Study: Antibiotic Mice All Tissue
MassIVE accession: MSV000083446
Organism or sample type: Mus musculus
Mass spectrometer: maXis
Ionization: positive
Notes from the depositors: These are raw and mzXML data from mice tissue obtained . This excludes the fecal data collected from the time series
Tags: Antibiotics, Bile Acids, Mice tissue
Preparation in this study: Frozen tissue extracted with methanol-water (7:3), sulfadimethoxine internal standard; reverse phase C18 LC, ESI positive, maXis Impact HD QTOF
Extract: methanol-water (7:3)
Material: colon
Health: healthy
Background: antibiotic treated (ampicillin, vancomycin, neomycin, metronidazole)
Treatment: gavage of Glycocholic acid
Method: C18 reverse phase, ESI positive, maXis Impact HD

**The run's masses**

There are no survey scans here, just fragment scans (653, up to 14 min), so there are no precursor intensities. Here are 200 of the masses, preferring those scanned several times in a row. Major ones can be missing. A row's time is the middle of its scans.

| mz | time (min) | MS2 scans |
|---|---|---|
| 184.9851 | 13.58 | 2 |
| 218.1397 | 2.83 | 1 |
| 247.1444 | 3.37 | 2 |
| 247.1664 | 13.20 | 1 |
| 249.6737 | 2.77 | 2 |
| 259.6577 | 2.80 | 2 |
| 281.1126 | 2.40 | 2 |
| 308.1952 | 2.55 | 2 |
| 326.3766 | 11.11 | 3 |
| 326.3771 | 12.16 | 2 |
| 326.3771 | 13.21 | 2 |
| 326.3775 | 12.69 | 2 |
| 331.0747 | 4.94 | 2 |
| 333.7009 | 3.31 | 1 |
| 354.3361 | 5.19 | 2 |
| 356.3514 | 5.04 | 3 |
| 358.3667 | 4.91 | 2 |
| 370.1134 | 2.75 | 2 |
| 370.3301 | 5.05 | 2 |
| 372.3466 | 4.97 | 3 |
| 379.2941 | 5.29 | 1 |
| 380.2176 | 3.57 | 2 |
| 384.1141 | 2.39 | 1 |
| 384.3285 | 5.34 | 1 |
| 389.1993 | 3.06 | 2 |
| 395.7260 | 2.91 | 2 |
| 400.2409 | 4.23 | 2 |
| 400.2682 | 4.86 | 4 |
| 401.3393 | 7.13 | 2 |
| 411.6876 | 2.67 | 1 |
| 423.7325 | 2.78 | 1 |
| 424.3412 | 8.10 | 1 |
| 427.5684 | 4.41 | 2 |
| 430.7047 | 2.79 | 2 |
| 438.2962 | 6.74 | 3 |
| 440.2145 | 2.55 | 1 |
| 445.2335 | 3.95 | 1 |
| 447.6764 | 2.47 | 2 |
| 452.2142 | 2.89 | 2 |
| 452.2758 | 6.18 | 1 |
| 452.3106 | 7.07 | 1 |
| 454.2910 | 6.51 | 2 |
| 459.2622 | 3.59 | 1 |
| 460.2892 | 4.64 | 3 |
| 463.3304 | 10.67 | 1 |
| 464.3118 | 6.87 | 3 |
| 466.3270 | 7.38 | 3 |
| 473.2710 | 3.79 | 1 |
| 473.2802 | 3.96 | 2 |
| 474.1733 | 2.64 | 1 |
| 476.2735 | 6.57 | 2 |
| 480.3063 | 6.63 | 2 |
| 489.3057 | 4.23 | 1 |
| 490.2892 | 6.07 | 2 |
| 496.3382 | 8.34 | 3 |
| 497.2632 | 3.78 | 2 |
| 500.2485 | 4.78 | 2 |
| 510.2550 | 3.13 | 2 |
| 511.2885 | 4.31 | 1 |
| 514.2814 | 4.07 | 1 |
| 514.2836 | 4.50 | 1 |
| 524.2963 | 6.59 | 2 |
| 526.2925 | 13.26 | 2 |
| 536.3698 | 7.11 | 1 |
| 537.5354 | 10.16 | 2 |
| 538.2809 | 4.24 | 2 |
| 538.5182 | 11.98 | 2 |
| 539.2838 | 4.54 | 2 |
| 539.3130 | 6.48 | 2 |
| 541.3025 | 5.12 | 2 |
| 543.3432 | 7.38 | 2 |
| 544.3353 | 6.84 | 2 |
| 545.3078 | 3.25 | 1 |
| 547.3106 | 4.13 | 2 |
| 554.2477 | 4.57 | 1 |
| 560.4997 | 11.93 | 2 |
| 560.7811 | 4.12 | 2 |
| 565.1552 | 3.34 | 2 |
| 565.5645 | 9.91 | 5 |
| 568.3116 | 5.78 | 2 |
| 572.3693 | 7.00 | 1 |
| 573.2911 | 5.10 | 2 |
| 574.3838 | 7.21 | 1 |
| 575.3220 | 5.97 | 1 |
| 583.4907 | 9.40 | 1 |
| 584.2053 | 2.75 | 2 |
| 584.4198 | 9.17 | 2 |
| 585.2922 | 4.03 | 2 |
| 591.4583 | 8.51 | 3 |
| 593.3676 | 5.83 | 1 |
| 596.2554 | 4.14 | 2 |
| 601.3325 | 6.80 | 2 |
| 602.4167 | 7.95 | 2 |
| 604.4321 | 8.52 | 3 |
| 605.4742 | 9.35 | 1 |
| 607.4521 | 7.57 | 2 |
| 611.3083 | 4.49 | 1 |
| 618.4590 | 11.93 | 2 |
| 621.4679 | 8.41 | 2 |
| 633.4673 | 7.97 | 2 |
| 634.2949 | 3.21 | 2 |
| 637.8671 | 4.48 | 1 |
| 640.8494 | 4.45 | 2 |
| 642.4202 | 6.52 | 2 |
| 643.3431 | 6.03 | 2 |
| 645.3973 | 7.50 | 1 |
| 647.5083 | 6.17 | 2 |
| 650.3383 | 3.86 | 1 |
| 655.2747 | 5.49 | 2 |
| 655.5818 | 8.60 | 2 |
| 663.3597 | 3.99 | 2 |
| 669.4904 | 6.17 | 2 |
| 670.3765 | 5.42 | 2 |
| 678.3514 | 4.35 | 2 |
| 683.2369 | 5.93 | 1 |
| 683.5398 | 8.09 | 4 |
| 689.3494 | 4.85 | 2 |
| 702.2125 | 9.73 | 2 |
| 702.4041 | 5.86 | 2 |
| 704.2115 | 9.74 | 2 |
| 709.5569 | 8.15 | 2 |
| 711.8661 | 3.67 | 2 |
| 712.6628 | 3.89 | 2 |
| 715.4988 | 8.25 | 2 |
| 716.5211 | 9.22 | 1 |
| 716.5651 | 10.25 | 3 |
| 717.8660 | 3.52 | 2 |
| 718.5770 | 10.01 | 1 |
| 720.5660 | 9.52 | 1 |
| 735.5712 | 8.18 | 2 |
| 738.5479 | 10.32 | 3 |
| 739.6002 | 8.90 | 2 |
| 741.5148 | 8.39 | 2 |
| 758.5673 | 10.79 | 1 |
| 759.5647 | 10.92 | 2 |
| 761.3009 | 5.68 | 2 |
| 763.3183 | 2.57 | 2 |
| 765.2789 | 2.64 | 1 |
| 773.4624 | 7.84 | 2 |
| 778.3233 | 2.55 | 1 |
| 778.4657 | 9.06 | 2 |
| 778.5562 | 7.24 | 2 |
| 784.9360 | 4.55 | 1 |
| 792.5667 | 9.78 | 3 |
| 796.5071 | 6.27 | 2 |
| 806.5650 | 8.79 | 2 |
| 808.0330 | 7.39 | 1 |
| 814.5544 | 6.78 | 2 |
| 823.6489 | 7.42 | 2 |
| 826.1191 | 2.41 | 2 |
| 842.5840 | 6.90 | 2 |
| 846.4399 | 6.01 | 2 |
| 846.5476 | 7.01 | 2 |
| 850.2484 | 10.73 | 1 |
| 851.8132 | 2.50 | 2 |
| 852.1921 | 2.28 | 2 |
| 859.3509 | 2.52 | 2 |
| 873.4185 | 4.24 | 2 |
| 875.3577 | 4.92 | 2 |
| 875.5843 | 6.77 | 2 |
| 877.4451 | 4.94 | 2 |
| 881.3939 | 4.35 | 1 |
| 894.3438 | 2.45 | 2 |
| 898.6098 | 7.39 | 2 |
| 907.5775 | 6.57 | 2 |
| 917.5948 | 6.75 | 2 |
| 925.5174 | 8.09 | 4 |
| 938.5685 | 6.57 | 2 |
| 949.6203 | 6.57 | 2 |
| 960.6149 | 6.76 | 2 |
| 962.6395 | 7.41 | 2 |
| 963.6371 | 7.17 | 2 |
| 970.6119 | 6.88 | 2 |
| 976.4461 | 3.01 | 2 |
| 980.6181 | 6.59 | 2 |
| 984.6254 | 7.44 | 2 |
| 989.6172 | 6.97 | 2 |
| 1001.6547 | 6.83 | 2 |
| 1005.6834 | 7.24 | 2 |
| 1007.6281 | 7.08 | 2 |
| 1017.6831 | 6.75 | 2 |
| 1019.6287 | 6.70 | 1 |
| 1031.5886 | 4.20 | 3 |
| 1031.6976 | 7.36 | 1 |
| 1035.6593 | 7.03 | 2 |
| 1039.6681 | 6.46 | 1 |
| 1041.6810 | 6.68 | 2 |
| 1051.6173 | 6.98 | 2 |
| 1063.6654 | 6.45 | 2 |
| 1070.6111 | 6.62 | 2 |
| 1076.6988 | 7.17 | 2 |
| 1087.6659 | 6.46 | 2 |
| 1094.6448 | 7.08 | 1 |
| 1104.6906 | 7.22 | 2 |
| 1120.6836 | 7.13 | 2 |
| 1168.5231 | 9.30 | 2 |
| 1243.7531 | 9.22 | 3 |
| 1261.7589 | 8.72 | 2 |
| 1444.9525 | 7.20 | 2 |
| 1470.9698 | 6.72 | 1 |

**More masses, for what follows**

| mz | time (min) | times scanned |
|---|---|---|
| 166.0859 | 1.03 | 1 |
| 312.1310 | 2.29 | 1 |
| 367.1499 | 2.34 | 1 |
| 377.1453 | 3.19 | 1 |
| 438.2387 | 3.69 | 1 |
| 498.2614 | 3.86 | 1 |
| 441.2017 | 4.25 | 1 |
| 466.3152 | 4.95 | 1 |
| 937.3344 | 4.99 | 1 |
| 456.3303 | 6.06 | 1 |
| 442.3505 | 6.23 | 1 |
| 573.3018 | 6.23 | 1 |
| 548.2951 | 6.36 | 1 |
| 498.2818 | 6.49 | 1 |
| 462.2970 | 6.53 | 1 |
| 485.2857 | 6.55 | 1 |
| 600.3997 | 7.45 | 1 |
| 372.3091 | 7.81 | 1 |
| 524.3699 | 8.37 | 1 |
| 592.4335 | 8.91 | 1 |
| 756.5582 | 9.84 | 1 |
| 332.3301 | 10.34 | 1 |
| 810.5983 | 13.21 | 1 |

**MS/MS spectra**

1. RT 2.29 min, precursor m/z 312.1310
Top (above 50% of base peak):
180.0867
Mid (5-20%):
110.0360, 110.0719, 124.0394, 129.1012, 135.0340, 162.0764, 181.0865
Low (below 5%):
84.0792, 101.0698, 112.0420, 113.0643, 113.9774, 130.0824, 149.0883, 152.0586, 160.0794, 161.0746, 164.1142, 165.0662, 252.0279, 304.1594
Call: [M+H]+ of C12H17N5O5, probably N2,N2-Dimethylguanosine, CN(C)c1nc2c(ncn2C2OC(CO)C(O)C2O)c(=O)[nH]1. Confidence 0.84. Likely class: Purine nucleosides.
Chance of each structure for C12H17N5O5 [M+H]+: N2,N2-Dimethylguanosine, CN(C)c1nc2c(ncn2C2OC(CO)C(O)C2O)c(=O)[nH]1 0.84; not listed 0.16
Annotated peaks: 180.0867 C6H14NO5+; 165.0662 C8H9N2O2+; 129.1012 C6H13N2O+; 124.0394 C6H6NO2+; 110.0719 C5H8N3+; 110.0360 C6H6O2+•

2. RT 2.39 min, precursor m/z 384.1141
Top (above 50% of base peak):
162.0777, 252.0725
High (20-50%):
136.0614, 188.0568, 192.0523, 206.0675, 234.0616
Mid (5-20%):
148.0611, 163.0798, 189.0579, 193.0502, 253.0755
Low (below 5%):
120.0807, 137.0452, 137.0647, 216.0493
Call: S-N6-succinyladenosine, C14H17N5O8, [M+H]+, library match (level 2). SMILES O=C(O)CC(Nc1ncnc2c1ncn2C1OC(CO)C(O)C1O)C(=O)O. (Purine nucleosides).
Annotated peaks: 252.0725 C9H10N5O4+ (piece *n1cnc2c(NC(CC(=O)O)C(=O)O)ncnc21); 206.0675 C8H8N5O2+; 192.0523 C7H6N5O2+; 188.0568 C8H6N5O+; 162.0777 C7H8N5+; 136.0614 C5H6N5+ protonated adenine

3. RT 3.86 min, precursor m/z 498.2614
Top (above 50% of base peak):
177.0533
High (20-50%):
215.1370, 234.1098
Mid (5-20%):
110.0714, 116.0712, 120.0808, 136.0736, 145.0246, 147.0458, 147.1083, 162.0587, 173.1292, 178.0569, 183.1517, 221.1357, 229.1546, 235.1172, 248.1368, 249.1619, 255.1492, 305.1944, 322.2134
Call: Tentatively Di-feruloyl-spermidine, COc1cc(C=CC(=O)NCCCCNCCCNC(=O)C=Cc2ccc(O)c(OC)c2)ccc1O or a related isomer (C27H35N3O6, [M+H]+). This scan alone may not settle the call. Confidence 0.70.
Chance of each structure for C27H35N3O6 [M+H]+: Di-feruloyl-spermidine, COc1cc(C=CC(=O)NCCCCNCCCNC(=O)C=Cc2ccc(O)c(OC)c2)ccc1O 0.44; COc1cc(C=CC(=O)NCCCCN(CCCN)C(=O)C=Cc2ccc(O)c(OC)c2)ccc1O 0.21; COc1cc(C=CC(=O)NCCCN(CCCCN)C(=O)C=Cc2ccc(O)c(OC)c2)ccc1O 0.07; COc1cc(C=CC(=O)N(CCCCNCCCN)C(=O)C=Cc2ccc(O)c(OC)c2)ccc1O 0.03; not listed 0.25
Annotated peaks: 255.1492 C16H19N2O+; 235.1172 C10H19O6+; 229.1546 C11H21N2O3+; 177.0533 C8H7N3O2+•; 173.1292 C8H17N2O2+; 145.0246 C4H5N2O4+; 120.0808 C8H10N+; 116.0712 C5H10NO2+; 110.0714 C5H8N3+

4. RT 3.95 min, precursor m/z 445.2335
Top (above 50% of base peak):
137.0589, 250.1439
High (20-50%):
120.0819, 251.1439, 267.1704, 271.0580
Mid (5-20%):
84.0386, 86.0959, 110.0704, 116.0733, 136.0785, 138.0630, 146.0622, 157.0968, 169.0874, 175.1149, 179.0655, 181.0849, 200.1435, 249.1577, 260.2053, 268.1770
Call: [M+H]+ of C24H32N2O6; best candidate, uncertain: JBIR-94, COc1cc(CCC(=O)NCCCCNC(=O)CCc2ccc(O)c(OC)c2)ccc1O. Confidence 0.56. Likely class: Phenols.
Chance of each structure for C24H32N2O6 [M+H]+: JBIR-94, COc1cc(CCC(=O)NCCCCNC(=O)CCc2ccc(O)c(OC)c2)ccc1O 0.56; COc1ccc(CCC(=O)NCCCCNC(=O)CCc2ccc(OC)c(O)c2)cc1O (in silico) 0.03; not listed 0.41
Annotated peaks: 267.1704 C14H23N2O3+; 251.1439 C18H19O+; 250.1439 C14H20NO3+; 200.1435 C14H18N+; 181.0849 C10H13O3+; 179.0655 C5H11N2O5+; 157.0968 C7H13N2O2+; 137.0589 C8H9O2+; 86.0959 C5H12N+

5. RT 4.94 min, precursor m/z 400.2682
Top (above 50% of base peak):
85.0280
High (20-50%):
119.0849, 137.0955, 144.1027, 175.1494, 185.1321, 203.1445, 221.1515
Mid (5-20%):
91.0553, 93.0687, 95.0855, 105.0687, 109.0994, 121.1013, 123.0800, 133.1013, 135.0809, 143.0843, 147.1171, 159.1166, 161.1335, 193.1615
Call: CAR 14:2;O2, C21H37NO6, [M+H]+; acylcarnitine by its class-specific fragments. The places of the oxygens and of any double bond are not determined.
Annotated peaks: 185.1321 C14H17+; 159.1166 C12H15+; 147.1171 C11H15+; 144.1027 C7H14NO2+; 137.0955 C9H13O+; 135.0809 C9H11O+; 133.1013 C10H13+; 123.0800 C8H11O+; 121.1013 C9H13+; 119.0849 C9H11+; 95.0855 C7H11+; 85.0280 C4H5O2+

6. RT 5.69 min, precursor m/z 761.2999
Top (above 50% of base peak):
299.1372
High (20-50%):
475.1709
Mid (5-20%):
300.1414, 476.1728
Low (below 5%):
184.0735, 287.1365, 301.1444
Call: Tentatively Bilirubin glucuronide, C=CC1=C(C)C(=Cc2[nH]c(Cc3[nH]c(C=C4NC(=O)C(C)=C4C=C)c(C)c3CCC(=O)O)c(CCC(=O)OC3OC(C(=O)O)C(O)C(O)C3O)c2C)NC1=O or a related isomer (C39H44N4O12, [M+H]+). Confidence 0.53. Likely class: Tetrapyrroles and derivatives.
Chance of each structure for C39H44N4O12 [M+H]+: Bilirubin glucuronide, C=CC1=C(C)C(=Cc2[nH]c(Cc3[nH]c(C=C4NC(=O)C(C)=C4C=C)c(C)c3CCC(=O)O)c(CCC(=O)OC3OC(C(=O)O)C(O)C(O)C3O)c2C)NC1=O 0.23; mono(glucosyluronic acid)bilirubin, C=CC1=C(C)C(=Cc2[nH]c(Cc3[nH]c(C=C4NC(=O)C(C)=C4C=C)c(C)c3CCC(=O)OC3OC(C(=O)O)C(O)C(O)C3O)c(CCC(=O)O)c2C)NC1=O 0.21; C=CC1=C(C)C(=Cc2[nH]c(Cc3[nH]c(C=C4NC(=O)C(C)=C4C=C)c(C)c3CCC(=O)O)c(CCC(=O)OC3C(O)C(O)OC(C(=O)O)C3O)c2C)NC1=O 0.03; C=CC1=C(C)C(=Cc2[nH]c(Cc3[nH]c(C=C4NC(=O)C(C)=C4C=C)c(C)c3CCC(=O)O)c(CCC(=O)OC3C(O)OC(C(=O)O)C(O)C3O)c2C)NC1=O 0.03; not listed 0.50
Annotated peaks: 475.1709 C23H27N2O9+; 299.1372 C17H19N2O3+

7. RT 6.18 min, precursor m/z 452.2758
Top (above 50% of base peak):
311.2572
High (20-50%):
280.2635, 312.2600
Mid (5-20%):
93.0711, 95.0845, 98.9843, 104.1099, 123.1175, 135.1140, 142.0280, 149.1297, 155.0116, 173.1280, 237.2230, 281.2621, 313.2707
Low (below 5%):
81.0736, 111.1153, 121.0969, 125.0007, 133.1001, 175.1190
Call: Lipid: LPE 16:1 (C21H42NO7P, [M+H]+).
Annotated peaks: 311.2572 C19H35O3+; 280.2635 C18H34NO+; 133.1001 C10H13+; 123.1175 C9H15+; 98.9843 H4O4P+; 95.0845 C7H11+

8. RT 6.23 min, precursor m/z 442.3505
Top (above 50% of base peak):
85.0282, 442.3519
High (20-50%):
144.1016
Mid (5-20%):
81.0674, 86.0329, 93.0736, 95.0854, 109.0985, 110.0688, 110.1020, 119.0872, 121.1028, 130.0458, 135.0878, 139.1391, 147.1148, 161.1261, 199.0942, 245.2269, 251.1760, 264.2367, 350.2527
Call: CAR 18:1;O, C25H47NO5, [M+H]+; acylcarnitine by its class-specific fragments. Only the carbons, unsaturation and extra oxygens of the chain are known.
Annotated peaks: 442.3519 C25H48NO5+ (precursor); 144.1016 C7H14NO2+; 95.0854 C7H11+; 85.0282 C4H5O2+

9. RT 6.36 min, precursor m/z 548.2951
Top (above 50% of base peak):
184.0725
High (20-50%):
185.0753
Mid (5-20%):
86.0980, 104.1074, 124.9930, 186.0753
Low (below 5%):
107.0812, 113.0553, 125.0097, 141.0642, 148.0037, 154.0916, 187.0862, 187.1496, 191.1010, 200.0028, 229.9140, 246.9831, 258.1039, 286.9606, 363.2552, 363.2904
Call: Tentatively the lipid LPS 20:3 (C26H46NO9P, [M+H]+). Confidence 0.56.
Annotated peaks: 363.2904 C23H39O3+; 184.0725 C5H15NO4P+; 104.1074 C5H14NO+

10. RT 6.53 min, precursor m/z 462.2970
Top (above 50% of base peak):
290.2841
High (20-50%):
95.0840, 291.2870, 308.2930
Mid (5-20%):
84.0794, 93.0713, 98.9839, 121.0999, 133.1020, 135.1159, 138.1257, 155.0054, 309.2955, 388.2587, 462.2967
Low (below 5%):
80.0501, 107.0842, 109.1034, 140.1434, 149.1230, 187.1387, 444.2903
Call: Probably LPE O-18:3, C23H44NO6P, as [M+H]+. Confidence 0.85.
Annotated peaks: 462.2967 C23H45NO6P+ (precursor); 388.2587 C20H39NO4P+; 308.2930 C20H38NO+; 290.2841 C20H36N+; 140.1434 C9H18N+; 135.1159 C10H15+; 133.1020 C10H13+; 98.9839 H4O4P+

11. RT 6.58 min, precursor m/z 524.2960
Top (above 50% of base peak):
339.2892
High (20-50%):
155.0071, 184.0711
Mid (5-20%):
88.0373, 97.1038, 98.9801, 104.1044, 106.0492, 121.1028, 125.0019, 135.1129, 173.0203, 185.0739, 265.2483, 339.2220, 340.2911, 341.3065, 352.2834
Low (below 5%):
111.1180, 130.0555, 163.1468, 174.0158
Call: Probably LPS 18:1, C24H46NO9P, as [M+H]+. This scan alone may not settle the call. Confidence 0.78.
Annotated peaks: 352.2834 C21H38NO3+; 339.2892 C21H39O3+; 174.0158 C2H9NO6P+; 173.0203 C3H10O6P+; 106.0492 C3H8NO3+

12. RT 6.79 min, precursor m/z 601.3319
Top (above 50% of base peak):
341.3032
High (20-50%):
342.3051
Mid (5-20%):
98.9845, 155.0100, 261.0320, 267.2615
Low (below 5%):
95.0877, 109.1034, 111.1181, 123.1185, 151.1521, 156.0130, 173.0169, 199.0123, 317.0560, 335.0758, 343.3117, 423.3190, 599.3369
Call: Probably LPI 18:0, C27H53O12P, as [M+H]+. Confidence 0.76.
Annotated peaks: 341.3032 C21H41O3+; 155.0100 C3H8O5P+; 98.9845 H4O4P+

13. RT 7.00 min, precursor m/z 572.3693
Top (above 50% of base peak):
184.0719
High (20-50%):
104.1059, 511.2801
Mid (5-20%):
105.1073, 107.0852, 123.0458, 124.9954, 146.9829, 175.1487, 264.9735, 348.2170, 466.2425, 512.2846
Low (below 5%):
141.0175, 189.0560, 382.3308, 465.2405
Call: Lipid LPC 22:4 (C30H54NO7P, [M+H]+); chains and positions are not fixed. This scan alone may not settle the call. Confidence 0.93.
Annotated peaks: 382.3308 C23H44NO3+; 348.2170 C20H30NO4+; 175.1487 C13H19+; 141.0175 C6H5O4+; 107.0852 C8H11+; 104.1059 C5H14NO+

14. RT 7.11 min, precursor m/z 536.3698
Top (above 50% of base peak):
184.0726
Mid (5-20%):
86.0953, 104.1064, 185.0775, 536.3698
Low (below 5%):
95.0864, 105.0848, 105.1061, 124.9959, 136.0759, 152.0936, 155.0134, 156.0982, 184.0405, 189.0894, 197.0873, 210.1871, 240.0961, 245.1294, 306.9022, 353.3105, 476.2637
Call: LPC 19:1, C27H54NO7P, [M+H]+; lysophosphatidylcholine by its class-specific fragments. Double-bond position and branching are not determined.
Annotated peaks: 536.3698 C27H55NO7P+ (precursor); 184.0726 C5H15NO4P+; 104.1064 C5H14NO+; 86.0953 C5H12N+

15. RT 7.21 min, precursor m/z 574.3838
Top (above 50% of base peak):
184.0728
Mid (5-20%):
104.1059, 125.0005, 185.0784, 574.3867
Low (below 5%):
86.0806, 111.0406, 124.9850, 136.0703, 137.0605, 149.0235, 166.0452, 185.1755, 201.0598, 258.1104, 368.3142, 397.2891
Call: Level 3: LPC 22:3 | C30H56NO7P | [M+H]+. The chain is known only by its carbons and double bonds.
Annotated peaks: 574.3867 C30H57NO7P+ (precursor); 184.0728 C5H15NO4P+; 125.0005 C2H6O4P+; 104.1059 C5H14NO+

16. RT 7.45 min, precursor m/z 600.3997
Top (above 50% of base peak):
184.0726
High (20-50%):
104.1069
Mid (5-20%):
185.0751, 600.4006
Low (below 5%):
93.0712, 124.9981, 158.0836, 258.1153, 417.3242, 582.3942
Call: Lipid: LPC 24:4 (C32H58NO7P, [M+H]+). Double-bond position and branching are not determined.
Annotated peaks: 600.4006 C32H59NO7P+ (precursor); 184.0726 C5H15NO4P+; 104.1069 C5H14NO+

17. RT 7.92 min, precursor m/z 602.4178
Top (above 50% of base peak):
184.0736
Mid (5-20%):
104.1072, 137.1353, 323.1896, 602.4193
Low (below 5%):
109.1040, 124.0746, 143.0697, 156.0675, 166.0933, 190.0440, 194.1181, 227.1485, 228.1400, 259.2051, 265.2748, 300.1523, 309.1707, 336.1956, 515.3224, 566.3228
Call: lysophosphatidylcholine; LPC 24:3; C32H60NO7P; [M+H]+.
Annotated peaks: 602.4193 C32H61NO7P+ (precursor); 259.2051 C18H27O+; 194.1181 C11H16NO2+; 184.0736 C5H15NO4P+; 104.1072 C5H14NO+

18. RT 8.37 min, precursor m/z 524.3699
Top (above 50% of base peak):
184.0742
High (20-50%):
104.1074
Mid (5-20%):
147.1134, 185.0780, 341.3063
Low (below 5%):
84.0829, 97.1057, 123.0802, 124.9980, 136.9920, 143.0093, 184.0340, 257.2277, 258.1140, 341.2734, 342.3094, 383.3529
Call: Lipid: LPC 18:0 (C26H54NO7P, [M+H]+).
Annotated peaks: 341.3063 C21H41O3+; 104.1074 C5H14NO+

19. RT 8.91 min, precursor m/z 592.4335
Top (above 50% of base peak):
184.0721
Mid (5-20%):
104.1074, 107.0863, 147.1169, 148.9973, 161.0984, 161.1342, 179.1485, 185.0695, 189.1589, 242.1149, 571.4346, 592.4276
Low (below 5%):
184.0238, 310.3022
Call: [M+H]+ of LPC 23:1, C31H62NO7P (rule-based lipid annotation). The chain is known only by its carbons and double bonds.
Annotated peaks: 592.4276 C31H63NO7P+ (precursor); 242.1149 C8H21NO5P+; 184.0721 C5H15NO4P+; 147.1169 C11H15+; 107.0863 C8H11+; 104.1074 C5H14NO+

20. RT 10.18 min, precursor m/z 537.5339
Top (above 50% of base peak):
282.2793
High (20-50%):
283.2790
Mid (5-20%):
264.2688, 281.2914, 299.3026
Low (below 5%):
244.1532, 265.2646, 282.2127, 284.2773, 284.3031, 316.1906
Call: Tentatively N-[2-(hexadecanoylamino)ethyl]hexadecanamide, CCCCCCCCCCCCCCCC(=O)NCCNC(=O)CCCCCCCCCCCCCCC or a related isomer (C34H68N2O2, [M+H]+). Confidence 0.59. Likely class: Fatty Acyls. This scan alone may not settle the call.
Annotated peaks: 282.2793 C18H36NO+; 264.2688 C18H34N+

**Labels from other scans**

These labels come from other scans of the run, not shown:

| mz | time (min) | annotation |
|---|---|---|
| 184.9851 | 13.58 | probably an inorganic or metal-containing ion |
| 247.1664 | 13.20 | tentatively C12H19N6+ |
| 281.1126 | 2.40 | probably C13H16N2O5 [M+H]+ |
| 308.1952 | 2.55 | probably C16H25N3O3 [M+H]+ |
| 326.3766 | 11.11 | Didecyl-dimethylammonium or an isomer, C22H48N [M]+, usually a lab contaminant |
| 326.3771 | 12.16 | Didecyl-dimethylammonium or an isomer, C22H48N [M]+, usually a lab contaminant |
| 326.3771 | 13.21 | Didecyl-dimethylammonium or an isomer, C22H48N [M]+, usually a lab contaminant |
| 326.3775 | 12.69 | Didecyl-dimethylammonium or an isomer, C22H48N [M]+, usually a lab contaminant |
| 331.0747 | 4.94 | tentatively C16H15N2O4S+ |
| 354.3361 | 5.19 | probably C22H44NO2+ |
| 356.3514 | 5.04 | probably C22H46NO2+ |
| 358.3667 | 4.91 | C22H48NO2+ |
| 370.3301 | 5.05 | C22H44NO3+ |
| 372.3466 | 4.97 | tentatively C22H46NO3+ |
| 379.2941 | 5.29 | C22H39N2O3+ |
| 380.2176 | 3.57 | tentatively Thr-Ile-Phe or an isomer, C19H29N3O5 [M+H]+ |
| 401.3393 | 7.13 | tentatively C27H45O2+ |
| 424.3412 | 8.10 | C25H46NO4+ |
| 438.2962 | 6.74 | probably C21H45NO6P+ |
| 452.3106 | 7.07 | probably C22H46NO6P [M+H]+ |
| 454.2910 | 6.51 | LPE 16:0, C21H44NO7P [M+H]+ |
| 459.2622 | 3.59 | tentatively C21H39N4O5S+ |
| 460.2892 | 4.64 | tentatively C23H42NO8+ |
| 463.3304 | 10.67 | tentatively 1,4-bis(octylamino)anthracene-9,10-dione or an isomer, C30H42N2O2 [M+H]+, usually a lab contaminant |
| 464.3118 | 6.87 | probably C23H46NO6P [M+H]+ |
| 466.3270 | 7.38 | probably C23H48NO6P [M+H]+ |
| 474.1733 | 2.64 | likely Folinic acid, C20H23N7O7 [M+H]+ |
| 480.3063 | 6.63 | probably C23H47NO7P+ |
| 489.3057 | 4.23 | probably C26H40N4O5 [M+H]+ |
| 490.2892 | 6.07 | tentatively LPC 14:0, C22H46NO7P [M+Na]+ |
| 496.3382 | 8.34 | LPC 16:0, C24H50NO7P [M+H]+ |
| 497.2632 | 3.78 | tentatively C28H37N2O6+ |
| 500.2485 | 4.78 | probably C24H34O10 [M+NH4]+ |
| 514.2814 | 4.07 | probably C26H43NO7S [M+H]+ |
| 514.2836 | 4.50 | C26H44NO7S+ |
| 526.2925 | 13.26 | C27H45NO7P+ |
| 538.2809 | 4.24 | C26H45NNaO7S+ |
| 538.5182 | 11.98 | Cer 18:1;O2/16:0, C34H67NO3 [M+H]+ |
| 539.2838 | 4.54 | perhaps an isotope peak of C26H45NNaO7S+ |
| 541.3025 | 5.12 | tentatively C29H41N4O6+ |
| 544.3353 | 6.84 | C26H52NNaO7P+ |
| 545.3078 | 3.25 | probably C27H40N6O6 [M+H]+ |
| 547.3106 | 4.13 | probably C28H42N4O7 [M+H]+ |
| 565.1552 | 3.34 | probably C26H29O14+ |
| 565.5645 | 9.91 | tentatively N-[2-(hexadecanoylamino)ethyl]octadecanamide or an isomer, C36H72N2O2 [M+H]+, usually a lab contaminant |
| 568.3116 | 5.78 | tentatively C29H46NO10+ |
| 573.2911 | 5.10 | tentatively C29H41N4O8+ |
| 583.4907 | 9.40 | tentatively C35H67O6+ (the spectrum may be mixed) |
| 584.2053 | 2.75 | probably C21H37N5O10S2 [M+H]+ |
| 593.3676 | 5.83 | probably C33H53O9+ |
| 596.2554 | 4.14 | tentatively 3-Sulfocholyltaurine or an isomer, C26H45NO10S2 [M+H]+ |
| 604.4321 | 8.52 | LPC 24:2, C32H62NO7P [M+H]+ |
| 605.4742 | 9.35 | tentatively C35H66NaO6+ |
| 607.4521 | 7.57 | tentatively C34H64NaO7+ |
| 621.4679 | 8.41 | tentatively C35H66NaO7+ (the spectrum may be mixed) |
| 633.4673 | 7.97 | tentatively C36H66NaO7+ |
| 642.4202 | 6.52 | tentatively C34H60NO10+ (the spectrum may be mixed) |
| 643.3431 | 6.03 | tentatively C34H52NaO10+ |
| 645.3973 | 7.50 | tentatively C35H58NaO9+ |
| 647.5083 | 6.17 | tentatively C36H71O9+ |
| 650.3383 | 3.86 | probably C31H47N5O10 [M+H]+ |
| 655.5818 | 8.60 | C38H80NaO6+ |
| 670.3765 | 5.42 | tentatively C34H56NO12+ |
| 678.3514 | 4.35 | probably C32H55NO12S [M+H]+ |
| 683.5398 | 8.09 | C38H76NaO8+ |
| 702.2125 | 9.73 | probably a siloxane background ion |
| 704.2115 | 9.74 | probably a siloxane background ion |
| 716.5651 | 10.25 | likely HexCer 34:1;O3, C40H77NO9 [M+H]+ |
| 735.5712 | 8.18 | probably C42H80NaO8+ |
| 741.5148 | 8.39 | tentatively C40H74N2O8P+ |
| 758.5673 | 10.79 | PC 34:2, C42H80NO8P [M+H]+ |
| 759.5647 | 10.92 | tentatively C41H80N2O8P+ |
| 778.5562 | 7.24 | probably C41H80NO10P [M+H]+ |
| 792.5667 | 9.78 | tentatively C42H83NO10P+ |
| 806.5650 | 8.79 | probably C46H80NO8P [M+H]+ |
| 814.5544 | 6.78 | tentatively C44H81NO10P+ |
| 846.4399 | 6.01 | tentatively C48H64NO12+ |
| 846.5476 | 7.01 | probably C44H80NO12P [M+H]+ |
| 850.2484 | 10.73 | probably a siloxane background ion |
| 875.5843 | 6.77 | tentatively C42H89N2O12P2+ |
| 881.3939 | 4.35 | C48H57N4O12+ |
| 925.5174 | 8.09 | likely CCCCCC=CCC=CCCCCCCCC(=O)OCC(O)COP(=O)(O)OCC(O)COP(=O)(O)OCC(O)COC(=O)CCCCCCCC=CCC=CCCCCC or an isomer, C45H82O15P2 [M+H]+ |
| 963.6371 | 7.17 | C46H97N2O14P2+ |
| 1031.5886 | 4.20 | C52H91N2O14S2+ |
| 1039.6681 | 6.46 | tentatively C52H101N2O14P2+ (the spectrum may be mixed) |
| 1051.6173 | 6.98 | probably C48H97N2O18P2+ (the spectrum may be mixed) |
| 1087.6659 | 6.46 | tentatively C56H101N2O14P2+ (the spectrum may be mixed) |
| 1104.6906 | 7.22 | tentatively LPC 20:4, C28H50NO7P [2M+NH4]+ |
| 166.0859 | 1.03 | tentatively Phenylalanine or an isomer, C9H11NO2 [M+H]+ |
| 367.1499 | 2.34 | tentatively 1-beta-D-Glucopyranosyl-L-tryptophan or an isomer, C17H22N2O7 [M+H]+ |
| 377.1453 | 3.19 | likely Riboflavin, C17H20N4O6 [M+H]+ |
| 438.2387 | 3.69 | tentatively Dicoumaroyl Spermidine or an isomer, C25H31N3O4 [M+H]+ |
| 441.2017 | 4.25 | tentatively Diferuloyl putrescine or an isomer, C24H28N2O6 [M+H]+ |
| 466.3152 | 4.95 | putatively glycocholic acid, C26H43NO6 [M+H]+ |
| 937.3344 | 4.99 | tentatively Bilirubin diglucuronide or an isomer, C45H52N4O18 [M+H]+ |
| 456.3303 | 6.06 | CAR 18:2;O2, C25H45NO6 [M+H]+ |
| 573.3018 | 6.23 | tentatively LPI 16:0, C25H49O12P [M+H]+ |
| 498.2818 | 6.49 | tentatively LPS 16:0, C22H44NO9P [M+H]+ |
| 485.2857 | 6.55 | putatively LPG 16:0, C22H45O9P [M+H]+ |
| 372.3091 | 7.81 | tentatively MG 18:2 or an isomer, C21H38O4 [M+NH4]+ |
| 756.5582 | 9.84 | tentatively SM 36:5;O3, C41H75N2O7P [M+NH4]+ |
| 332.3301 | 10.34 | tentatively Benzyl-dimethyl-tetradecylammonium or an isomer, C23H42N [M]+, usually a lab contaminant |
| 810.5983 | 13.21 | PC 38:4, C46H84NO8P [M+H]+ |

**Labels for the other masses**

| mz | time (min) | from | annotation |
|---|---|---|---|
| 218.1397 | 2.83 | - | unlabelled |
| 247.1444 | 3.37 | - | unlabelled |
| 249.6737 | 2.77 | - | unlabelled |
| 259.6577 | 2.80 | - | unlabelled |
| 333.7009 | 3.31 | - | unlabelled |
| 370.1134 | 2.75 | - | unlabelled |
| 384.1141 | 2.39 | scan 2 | putatively S-N6-succinyladenosine, C14H17N5O8 [M+H]+ |
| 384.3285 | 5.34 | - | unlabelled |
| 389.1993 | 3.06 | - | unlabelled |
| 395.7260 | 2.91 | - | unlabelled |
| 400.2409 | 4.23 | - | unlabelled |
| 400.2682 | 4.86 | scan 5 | CAR 14:2;O2, C21H37NO6 [M+H]+ |
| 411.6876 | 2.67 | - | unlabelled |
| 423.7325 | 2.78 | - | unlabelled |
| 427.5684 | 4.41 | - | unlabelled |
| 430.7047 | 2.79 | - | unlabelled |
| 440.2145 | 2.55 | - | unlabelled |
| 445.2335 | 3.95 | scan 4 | tentatively JBIR-94, C24H32N2O6 [M+H]+ |
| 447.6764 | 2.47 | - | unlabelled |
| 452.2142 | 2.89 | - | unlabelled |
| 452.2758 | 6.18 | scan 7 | LPE 16:1, C21H42NO7P [M+H]+ |
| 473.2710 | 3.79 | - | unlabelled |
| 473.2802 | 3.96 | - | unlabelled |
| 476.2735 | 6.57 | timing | probably [M+Na]+ of the molecule that gives 454.2910 (LPE 16:0) |
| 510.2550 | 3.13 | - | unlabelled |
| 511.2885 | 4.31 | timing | probably [M+Na]+ of the molecule that gives 489.3057 (C26H40N4O5) |
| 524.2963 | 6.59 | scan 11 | likely LPS 18:1, C24H46NO9P [M+H]+ |
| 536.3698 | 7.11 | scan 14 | LPC 19:1, C27H54NO7P [M+H]+ |
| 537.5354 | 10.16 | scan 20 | tentatively N-[2-(hexadecanoylamino)ethyl]hexadecanamide or an isomer, C34H68N2O2 [M+H]+, usually a lab contaminant |
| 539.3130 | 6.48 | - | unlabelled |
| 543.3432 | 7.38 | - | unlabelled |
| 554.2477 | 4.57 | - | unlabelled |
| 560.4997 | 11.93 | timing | probably [M+Na]+ of the molecule that gives 538.5182 (Cer 18:1;O2/16:0) |
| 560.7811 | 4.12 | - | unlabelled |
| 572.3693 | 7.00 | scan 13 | likely LPC 22:4, C30H54NO7P [M+H]+ |
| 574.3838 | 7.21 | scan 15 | LPC 22:3, C30H56NO7P [M+H]+ |
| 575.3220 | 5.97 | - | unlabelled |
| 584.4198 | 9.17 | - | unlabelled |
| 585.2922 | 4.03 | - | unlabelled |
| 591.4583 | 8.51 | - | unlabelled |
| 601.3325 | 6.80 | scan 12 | likely LPI 18:0, C27H53O12P [M+H]+ |
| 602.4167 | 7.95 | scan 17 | LPC 24:3, C32H60NO7P [M+H]+ |
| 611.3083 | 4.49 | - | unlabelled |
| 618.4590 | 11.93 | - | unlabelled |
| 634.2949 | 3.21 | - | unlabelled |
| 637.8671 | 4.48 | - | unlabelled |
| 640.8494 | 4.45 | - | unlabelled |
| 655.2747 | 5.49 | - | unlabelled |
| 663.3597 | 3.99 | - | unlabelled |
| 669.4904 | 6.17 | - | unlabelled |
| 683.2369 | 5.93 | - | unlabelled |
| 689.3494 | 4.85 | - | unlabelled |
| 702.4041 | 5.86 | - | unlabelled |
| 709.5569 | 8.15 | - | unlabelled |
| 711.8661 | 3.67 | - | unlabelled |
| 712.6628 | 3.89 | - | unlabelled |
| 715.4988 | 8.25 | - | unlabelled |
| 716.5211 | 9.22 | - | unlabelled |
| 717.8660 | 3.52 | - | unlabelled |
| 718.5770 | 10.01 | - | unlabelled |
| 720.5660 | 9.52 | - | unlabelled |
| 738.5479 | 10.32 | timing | probably [M+Na]+ of the molecule that gives 716.5651 (likely HexCer 34:1;O3) |
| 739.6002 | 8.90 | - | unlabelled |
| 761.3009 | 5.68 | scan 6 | tentatively Bilirubin glucuronide or an isomer, C39H44N4O12 [M+H]+ |
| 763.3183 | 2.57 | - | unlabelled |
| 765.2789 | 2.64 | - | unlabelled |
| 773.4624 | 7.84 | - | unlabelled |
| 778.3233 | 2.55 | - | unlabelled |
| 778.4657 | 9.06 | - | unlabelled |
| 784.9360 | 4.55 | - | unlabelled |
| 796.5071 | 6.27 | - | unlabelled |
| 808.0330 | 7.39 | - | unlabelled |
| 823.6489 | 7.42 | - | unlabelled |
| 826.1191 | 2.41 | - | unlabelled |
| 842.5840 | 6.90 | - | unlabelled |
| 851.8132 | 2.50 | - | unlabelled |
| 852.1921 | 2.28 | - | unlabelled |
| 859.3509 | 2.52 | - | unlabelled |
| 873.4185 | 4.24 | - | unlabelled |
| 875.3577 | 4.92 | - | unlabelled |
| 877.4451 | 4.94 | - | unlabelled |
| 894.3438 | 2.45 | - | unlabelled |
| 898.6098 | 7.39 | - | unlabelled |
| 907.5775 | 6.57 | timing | probably [2M+H]+ of the molecule that gives 454.2910 (LPE 16:0) |
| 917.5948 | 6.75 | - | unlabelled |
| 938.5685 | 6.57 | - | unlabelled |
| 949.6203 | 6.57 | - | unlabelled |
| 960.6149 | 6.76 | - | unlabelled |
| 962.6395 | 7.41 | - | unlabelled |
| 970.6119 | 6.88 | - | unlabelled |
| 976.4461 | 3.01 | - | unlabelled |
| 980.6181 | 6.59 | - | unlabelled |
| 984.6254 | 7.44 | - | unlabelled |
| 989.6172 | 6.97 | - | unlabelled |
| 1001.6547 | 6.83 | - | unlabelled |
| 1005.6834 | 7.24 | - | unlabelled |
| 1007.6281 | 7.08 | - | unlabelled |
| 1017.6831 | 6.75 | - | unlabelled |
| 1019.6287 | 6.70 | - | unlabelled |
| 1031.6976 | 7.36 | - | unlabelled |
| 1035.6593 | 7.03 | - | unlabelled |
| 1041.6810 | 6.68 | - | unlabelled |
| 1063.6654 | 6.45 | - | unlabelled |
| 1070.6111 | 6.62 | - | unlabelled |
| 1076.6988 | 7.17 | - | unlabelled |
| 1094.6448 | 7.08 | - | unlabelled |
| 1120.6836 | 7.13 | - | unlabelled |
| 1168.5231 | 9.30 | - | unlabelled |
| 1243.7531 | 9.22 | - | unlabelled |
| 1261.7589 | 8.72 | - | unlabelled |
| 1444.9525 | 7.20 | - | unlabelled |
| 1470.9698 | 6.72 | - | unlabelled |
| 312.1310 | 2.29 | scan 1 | likely N2,N2-Dimethylguanosine, C12H17N5O5 [M+H]+ |
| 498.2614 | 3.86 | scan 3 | tentatively Di-feruloyl-spermidine or an isomer, C27H35N3O6 [M+H]+ |
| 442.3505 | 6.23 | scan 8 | CAR 18:1;O, C25H47NO5 [M+H]+ |
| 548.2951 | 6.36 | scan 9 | tentatively LPS 20:3, C26H46NO9P [M+H]+ |
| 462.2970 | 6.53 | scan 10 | likely LPE O-18:3, C23H44NO6P [M+H]+ |
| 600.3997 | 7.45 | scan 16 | LPC 24:4, C32H58NO7P [M+H]+ |
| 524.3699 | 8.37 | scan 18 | LPC 18:0, C26H54NO7P [M+H]+ |
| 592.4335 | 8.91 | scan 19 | LPC 23:1, C31H62NO7P [M+H]+ |

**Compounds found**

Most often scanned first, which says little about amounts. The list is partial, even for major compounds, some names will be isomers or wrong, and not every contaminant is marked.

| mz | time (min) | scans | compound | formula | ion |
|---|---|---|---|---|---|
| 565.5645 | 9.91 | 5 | tentatively N-[2-(hexadecanoylamino)ethyl]octadecanamide or an isomer, usually a lab contaminant | C36H72N2O2 | [M+H]+ |
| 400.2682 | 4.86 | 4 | CAR 14:2;O2 | C21H37NO6 | [M+H]+ |
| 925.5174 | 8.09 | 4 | likely CCCCCC=CCC=CCCCCCCCC(=O)OCC(O)COP(=O)(O)OCC(O)COP(=O)(O)OCC(O)COC(=O)CCCCCCCC=CCC=CCCCCC or an isomer | C45H82O15P2 | [M+H]+ |
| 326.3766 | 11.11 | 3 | Didecyl-dimethylammonium or an isomer, usually a lab contaminant | C22H48N | [M]+ |
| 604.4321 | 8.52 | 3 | LPC 24:2 | C32H62NO7P | [M+H]+ |
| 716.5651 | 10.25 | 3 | likely HexCer 34:1;O3 | C40H77NO9 | [M+H]+ |
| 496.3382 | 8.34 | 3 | LPC 16:0 | C24H50NO7P | [M+H]+ |
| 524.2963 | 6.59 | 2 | likely LPS 18:1 | C24H46NO9P | [M+H]+ |
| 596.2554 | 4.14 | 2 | tentatively 3-Sulfocholyltaurine or an isomer | C26H45NO10S2 | [M+H]+ |
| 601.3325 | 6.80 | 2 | likely LPI 18:0 | C27H53O12P | [M+H]+ |
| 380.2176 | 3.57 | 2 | tentatively Thr-Ile-Phe or an isomer | C19H29N3O5 | [M+H]+ |
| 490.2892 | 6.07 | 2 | tentatively LPC 14:0 | C22H46NO7P | [M+Na]+ |
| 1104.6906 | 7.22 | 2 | tentatively LPC 20:4 | C28H50NO7P | [2M+NH4]+ |
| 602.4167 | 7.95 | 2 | LPC 24:3 | C32H60NO7P | [M+H]+ |
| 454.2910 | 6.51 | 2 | LPE 16:0 | C21H44NO7P | [M+H]+ |
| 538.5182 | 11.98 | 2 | Cer 18:1;O2/16:0 | C34H67NO3 | [M+H]+ |
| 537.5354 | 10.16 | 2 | tentatively N-[2-(hexadecanoylamino)ethyl]hexadecanamide or an isomer, usually a lab contaminant | C34H68N2O2 | [M+H]+ |
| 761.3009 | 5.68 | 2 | tentatively Bilirubin glucuronide or an isomer | C39H44N4O12 | [M+H]+ |
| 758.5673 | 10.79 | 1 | PC 34:2 | C42H80NO8P | [M+H]+ |
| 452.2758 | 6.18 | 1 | LPE 16:1 | C21H42NO7P | [M+H]+ |
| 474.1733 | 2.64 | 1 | likely Folinic acid | C20H23N7O7 | [M+H]+ |
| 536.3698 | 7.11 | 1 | LPC 19:1 | C27H54NO7P | [M+H]+ |
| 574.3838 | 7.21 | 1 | LPC 22:3 | C30H56NO7P | [M+H]+ |
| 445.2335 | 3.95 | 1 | tentatively JBIR-94 | C24H32N2O6 | [M+H]+ |
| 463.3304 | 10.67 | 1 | tentatively 1,4-bis(octylamino)anthracene-9,10-dione or an isomer, usually a lab contaminant | C30H42N2O2 | [M+H]+ |
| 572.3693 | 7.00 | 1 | likely LPC 22:4 | C30H54NO7P | [M+H]+ |
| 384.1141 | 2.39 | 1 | putatively S-N6-succinyladenosine | C14H17N5O8 | [M+H]+ |
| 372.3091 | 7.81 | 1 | tentatively MG 18:2 or an isomer | C21H38O4 | [M+NH4]+ |
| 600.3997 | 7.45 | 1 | LPC 24:4 | C32H58NO7P | [M+H]+ |
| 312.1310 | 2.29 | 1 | likely N2,N2-Dimethylguanosine | C12H17N5O5 | [M+H]+ |
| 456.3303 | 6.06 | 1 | CAR 18:2;O2 | C25H45NO6 | [M+H]+ |
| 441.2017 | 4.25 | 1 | tentatively Diferuloyl putrescine or an isomer | C24H28N2O6 | [M+H]+ |
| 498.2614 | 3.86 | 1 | tentatively Di-feruloyl-spermidine or an isomer | C27H35N3O6 | [M+H]+ |
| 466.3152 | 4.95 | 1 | putatively glycocholic acid | C26H43NO6 | [M+H]+ |
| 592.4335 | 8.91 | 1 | LPC 23:1 | C31H62NO7P | [M+H]+ |
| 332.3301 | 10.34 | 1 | tentatively Benzyl-dimethyl-tetradecylammonium or an isomer, usually a lab contaminant | C23H42N | [M]+ |
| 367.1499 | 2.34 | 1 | tentatively 1-beta-D-Glucopyranosyl-L-tryptophan or an isomer | C17H22N2O7 | [M+H]+ |
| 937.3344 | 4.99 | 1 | tentatively Bilirubin diglucuronide or an isomer | C45H52N4O18 | [M+H]+ |
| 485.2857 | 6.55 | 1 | putatively LPG 16:0 | C22H45O9P | [M+H]+ |
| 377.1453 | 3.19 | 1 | likely Riboflavin | C17H20N4O6 | [M+H]+ |
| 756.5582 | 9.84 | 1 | tentatively SM 36:5;O3 | C41H75N2O7P | [M+NH4]+ |
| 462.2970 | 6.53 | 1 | likely LPE O-18:3 | C23H44NO6P | [M+H]+ |
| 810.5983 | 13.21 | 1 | PC 38:4 | C46H84NO8P | [M+H]+ |
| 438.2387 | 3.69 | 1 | tentatively Dicoumaroyl Spermidine or an isomer | C25H31N3O4 | [M+H]+ |
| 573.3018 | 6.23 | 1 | tentatively LPI 16:0 | C25H49O12P | [M+H]+ |
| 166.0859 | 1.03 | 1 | tentatively Phenylalanine or an isomer | C9H11NO2 | [M+H]+ |
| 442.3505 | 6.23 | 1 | CAR 18:1;O | C25H47NO5 | [M+H]+ |
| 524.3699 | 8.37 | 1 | LPC 18:0 | C26H54NO7P | [M+H]+ |
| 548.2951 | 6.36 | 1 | tentatively LPS 20:3 | C26H46NO9P | [M+H]+ |
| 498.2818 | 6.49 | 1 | tentatively LPS 16:0 | C22H44NO9P | [M+H]+ |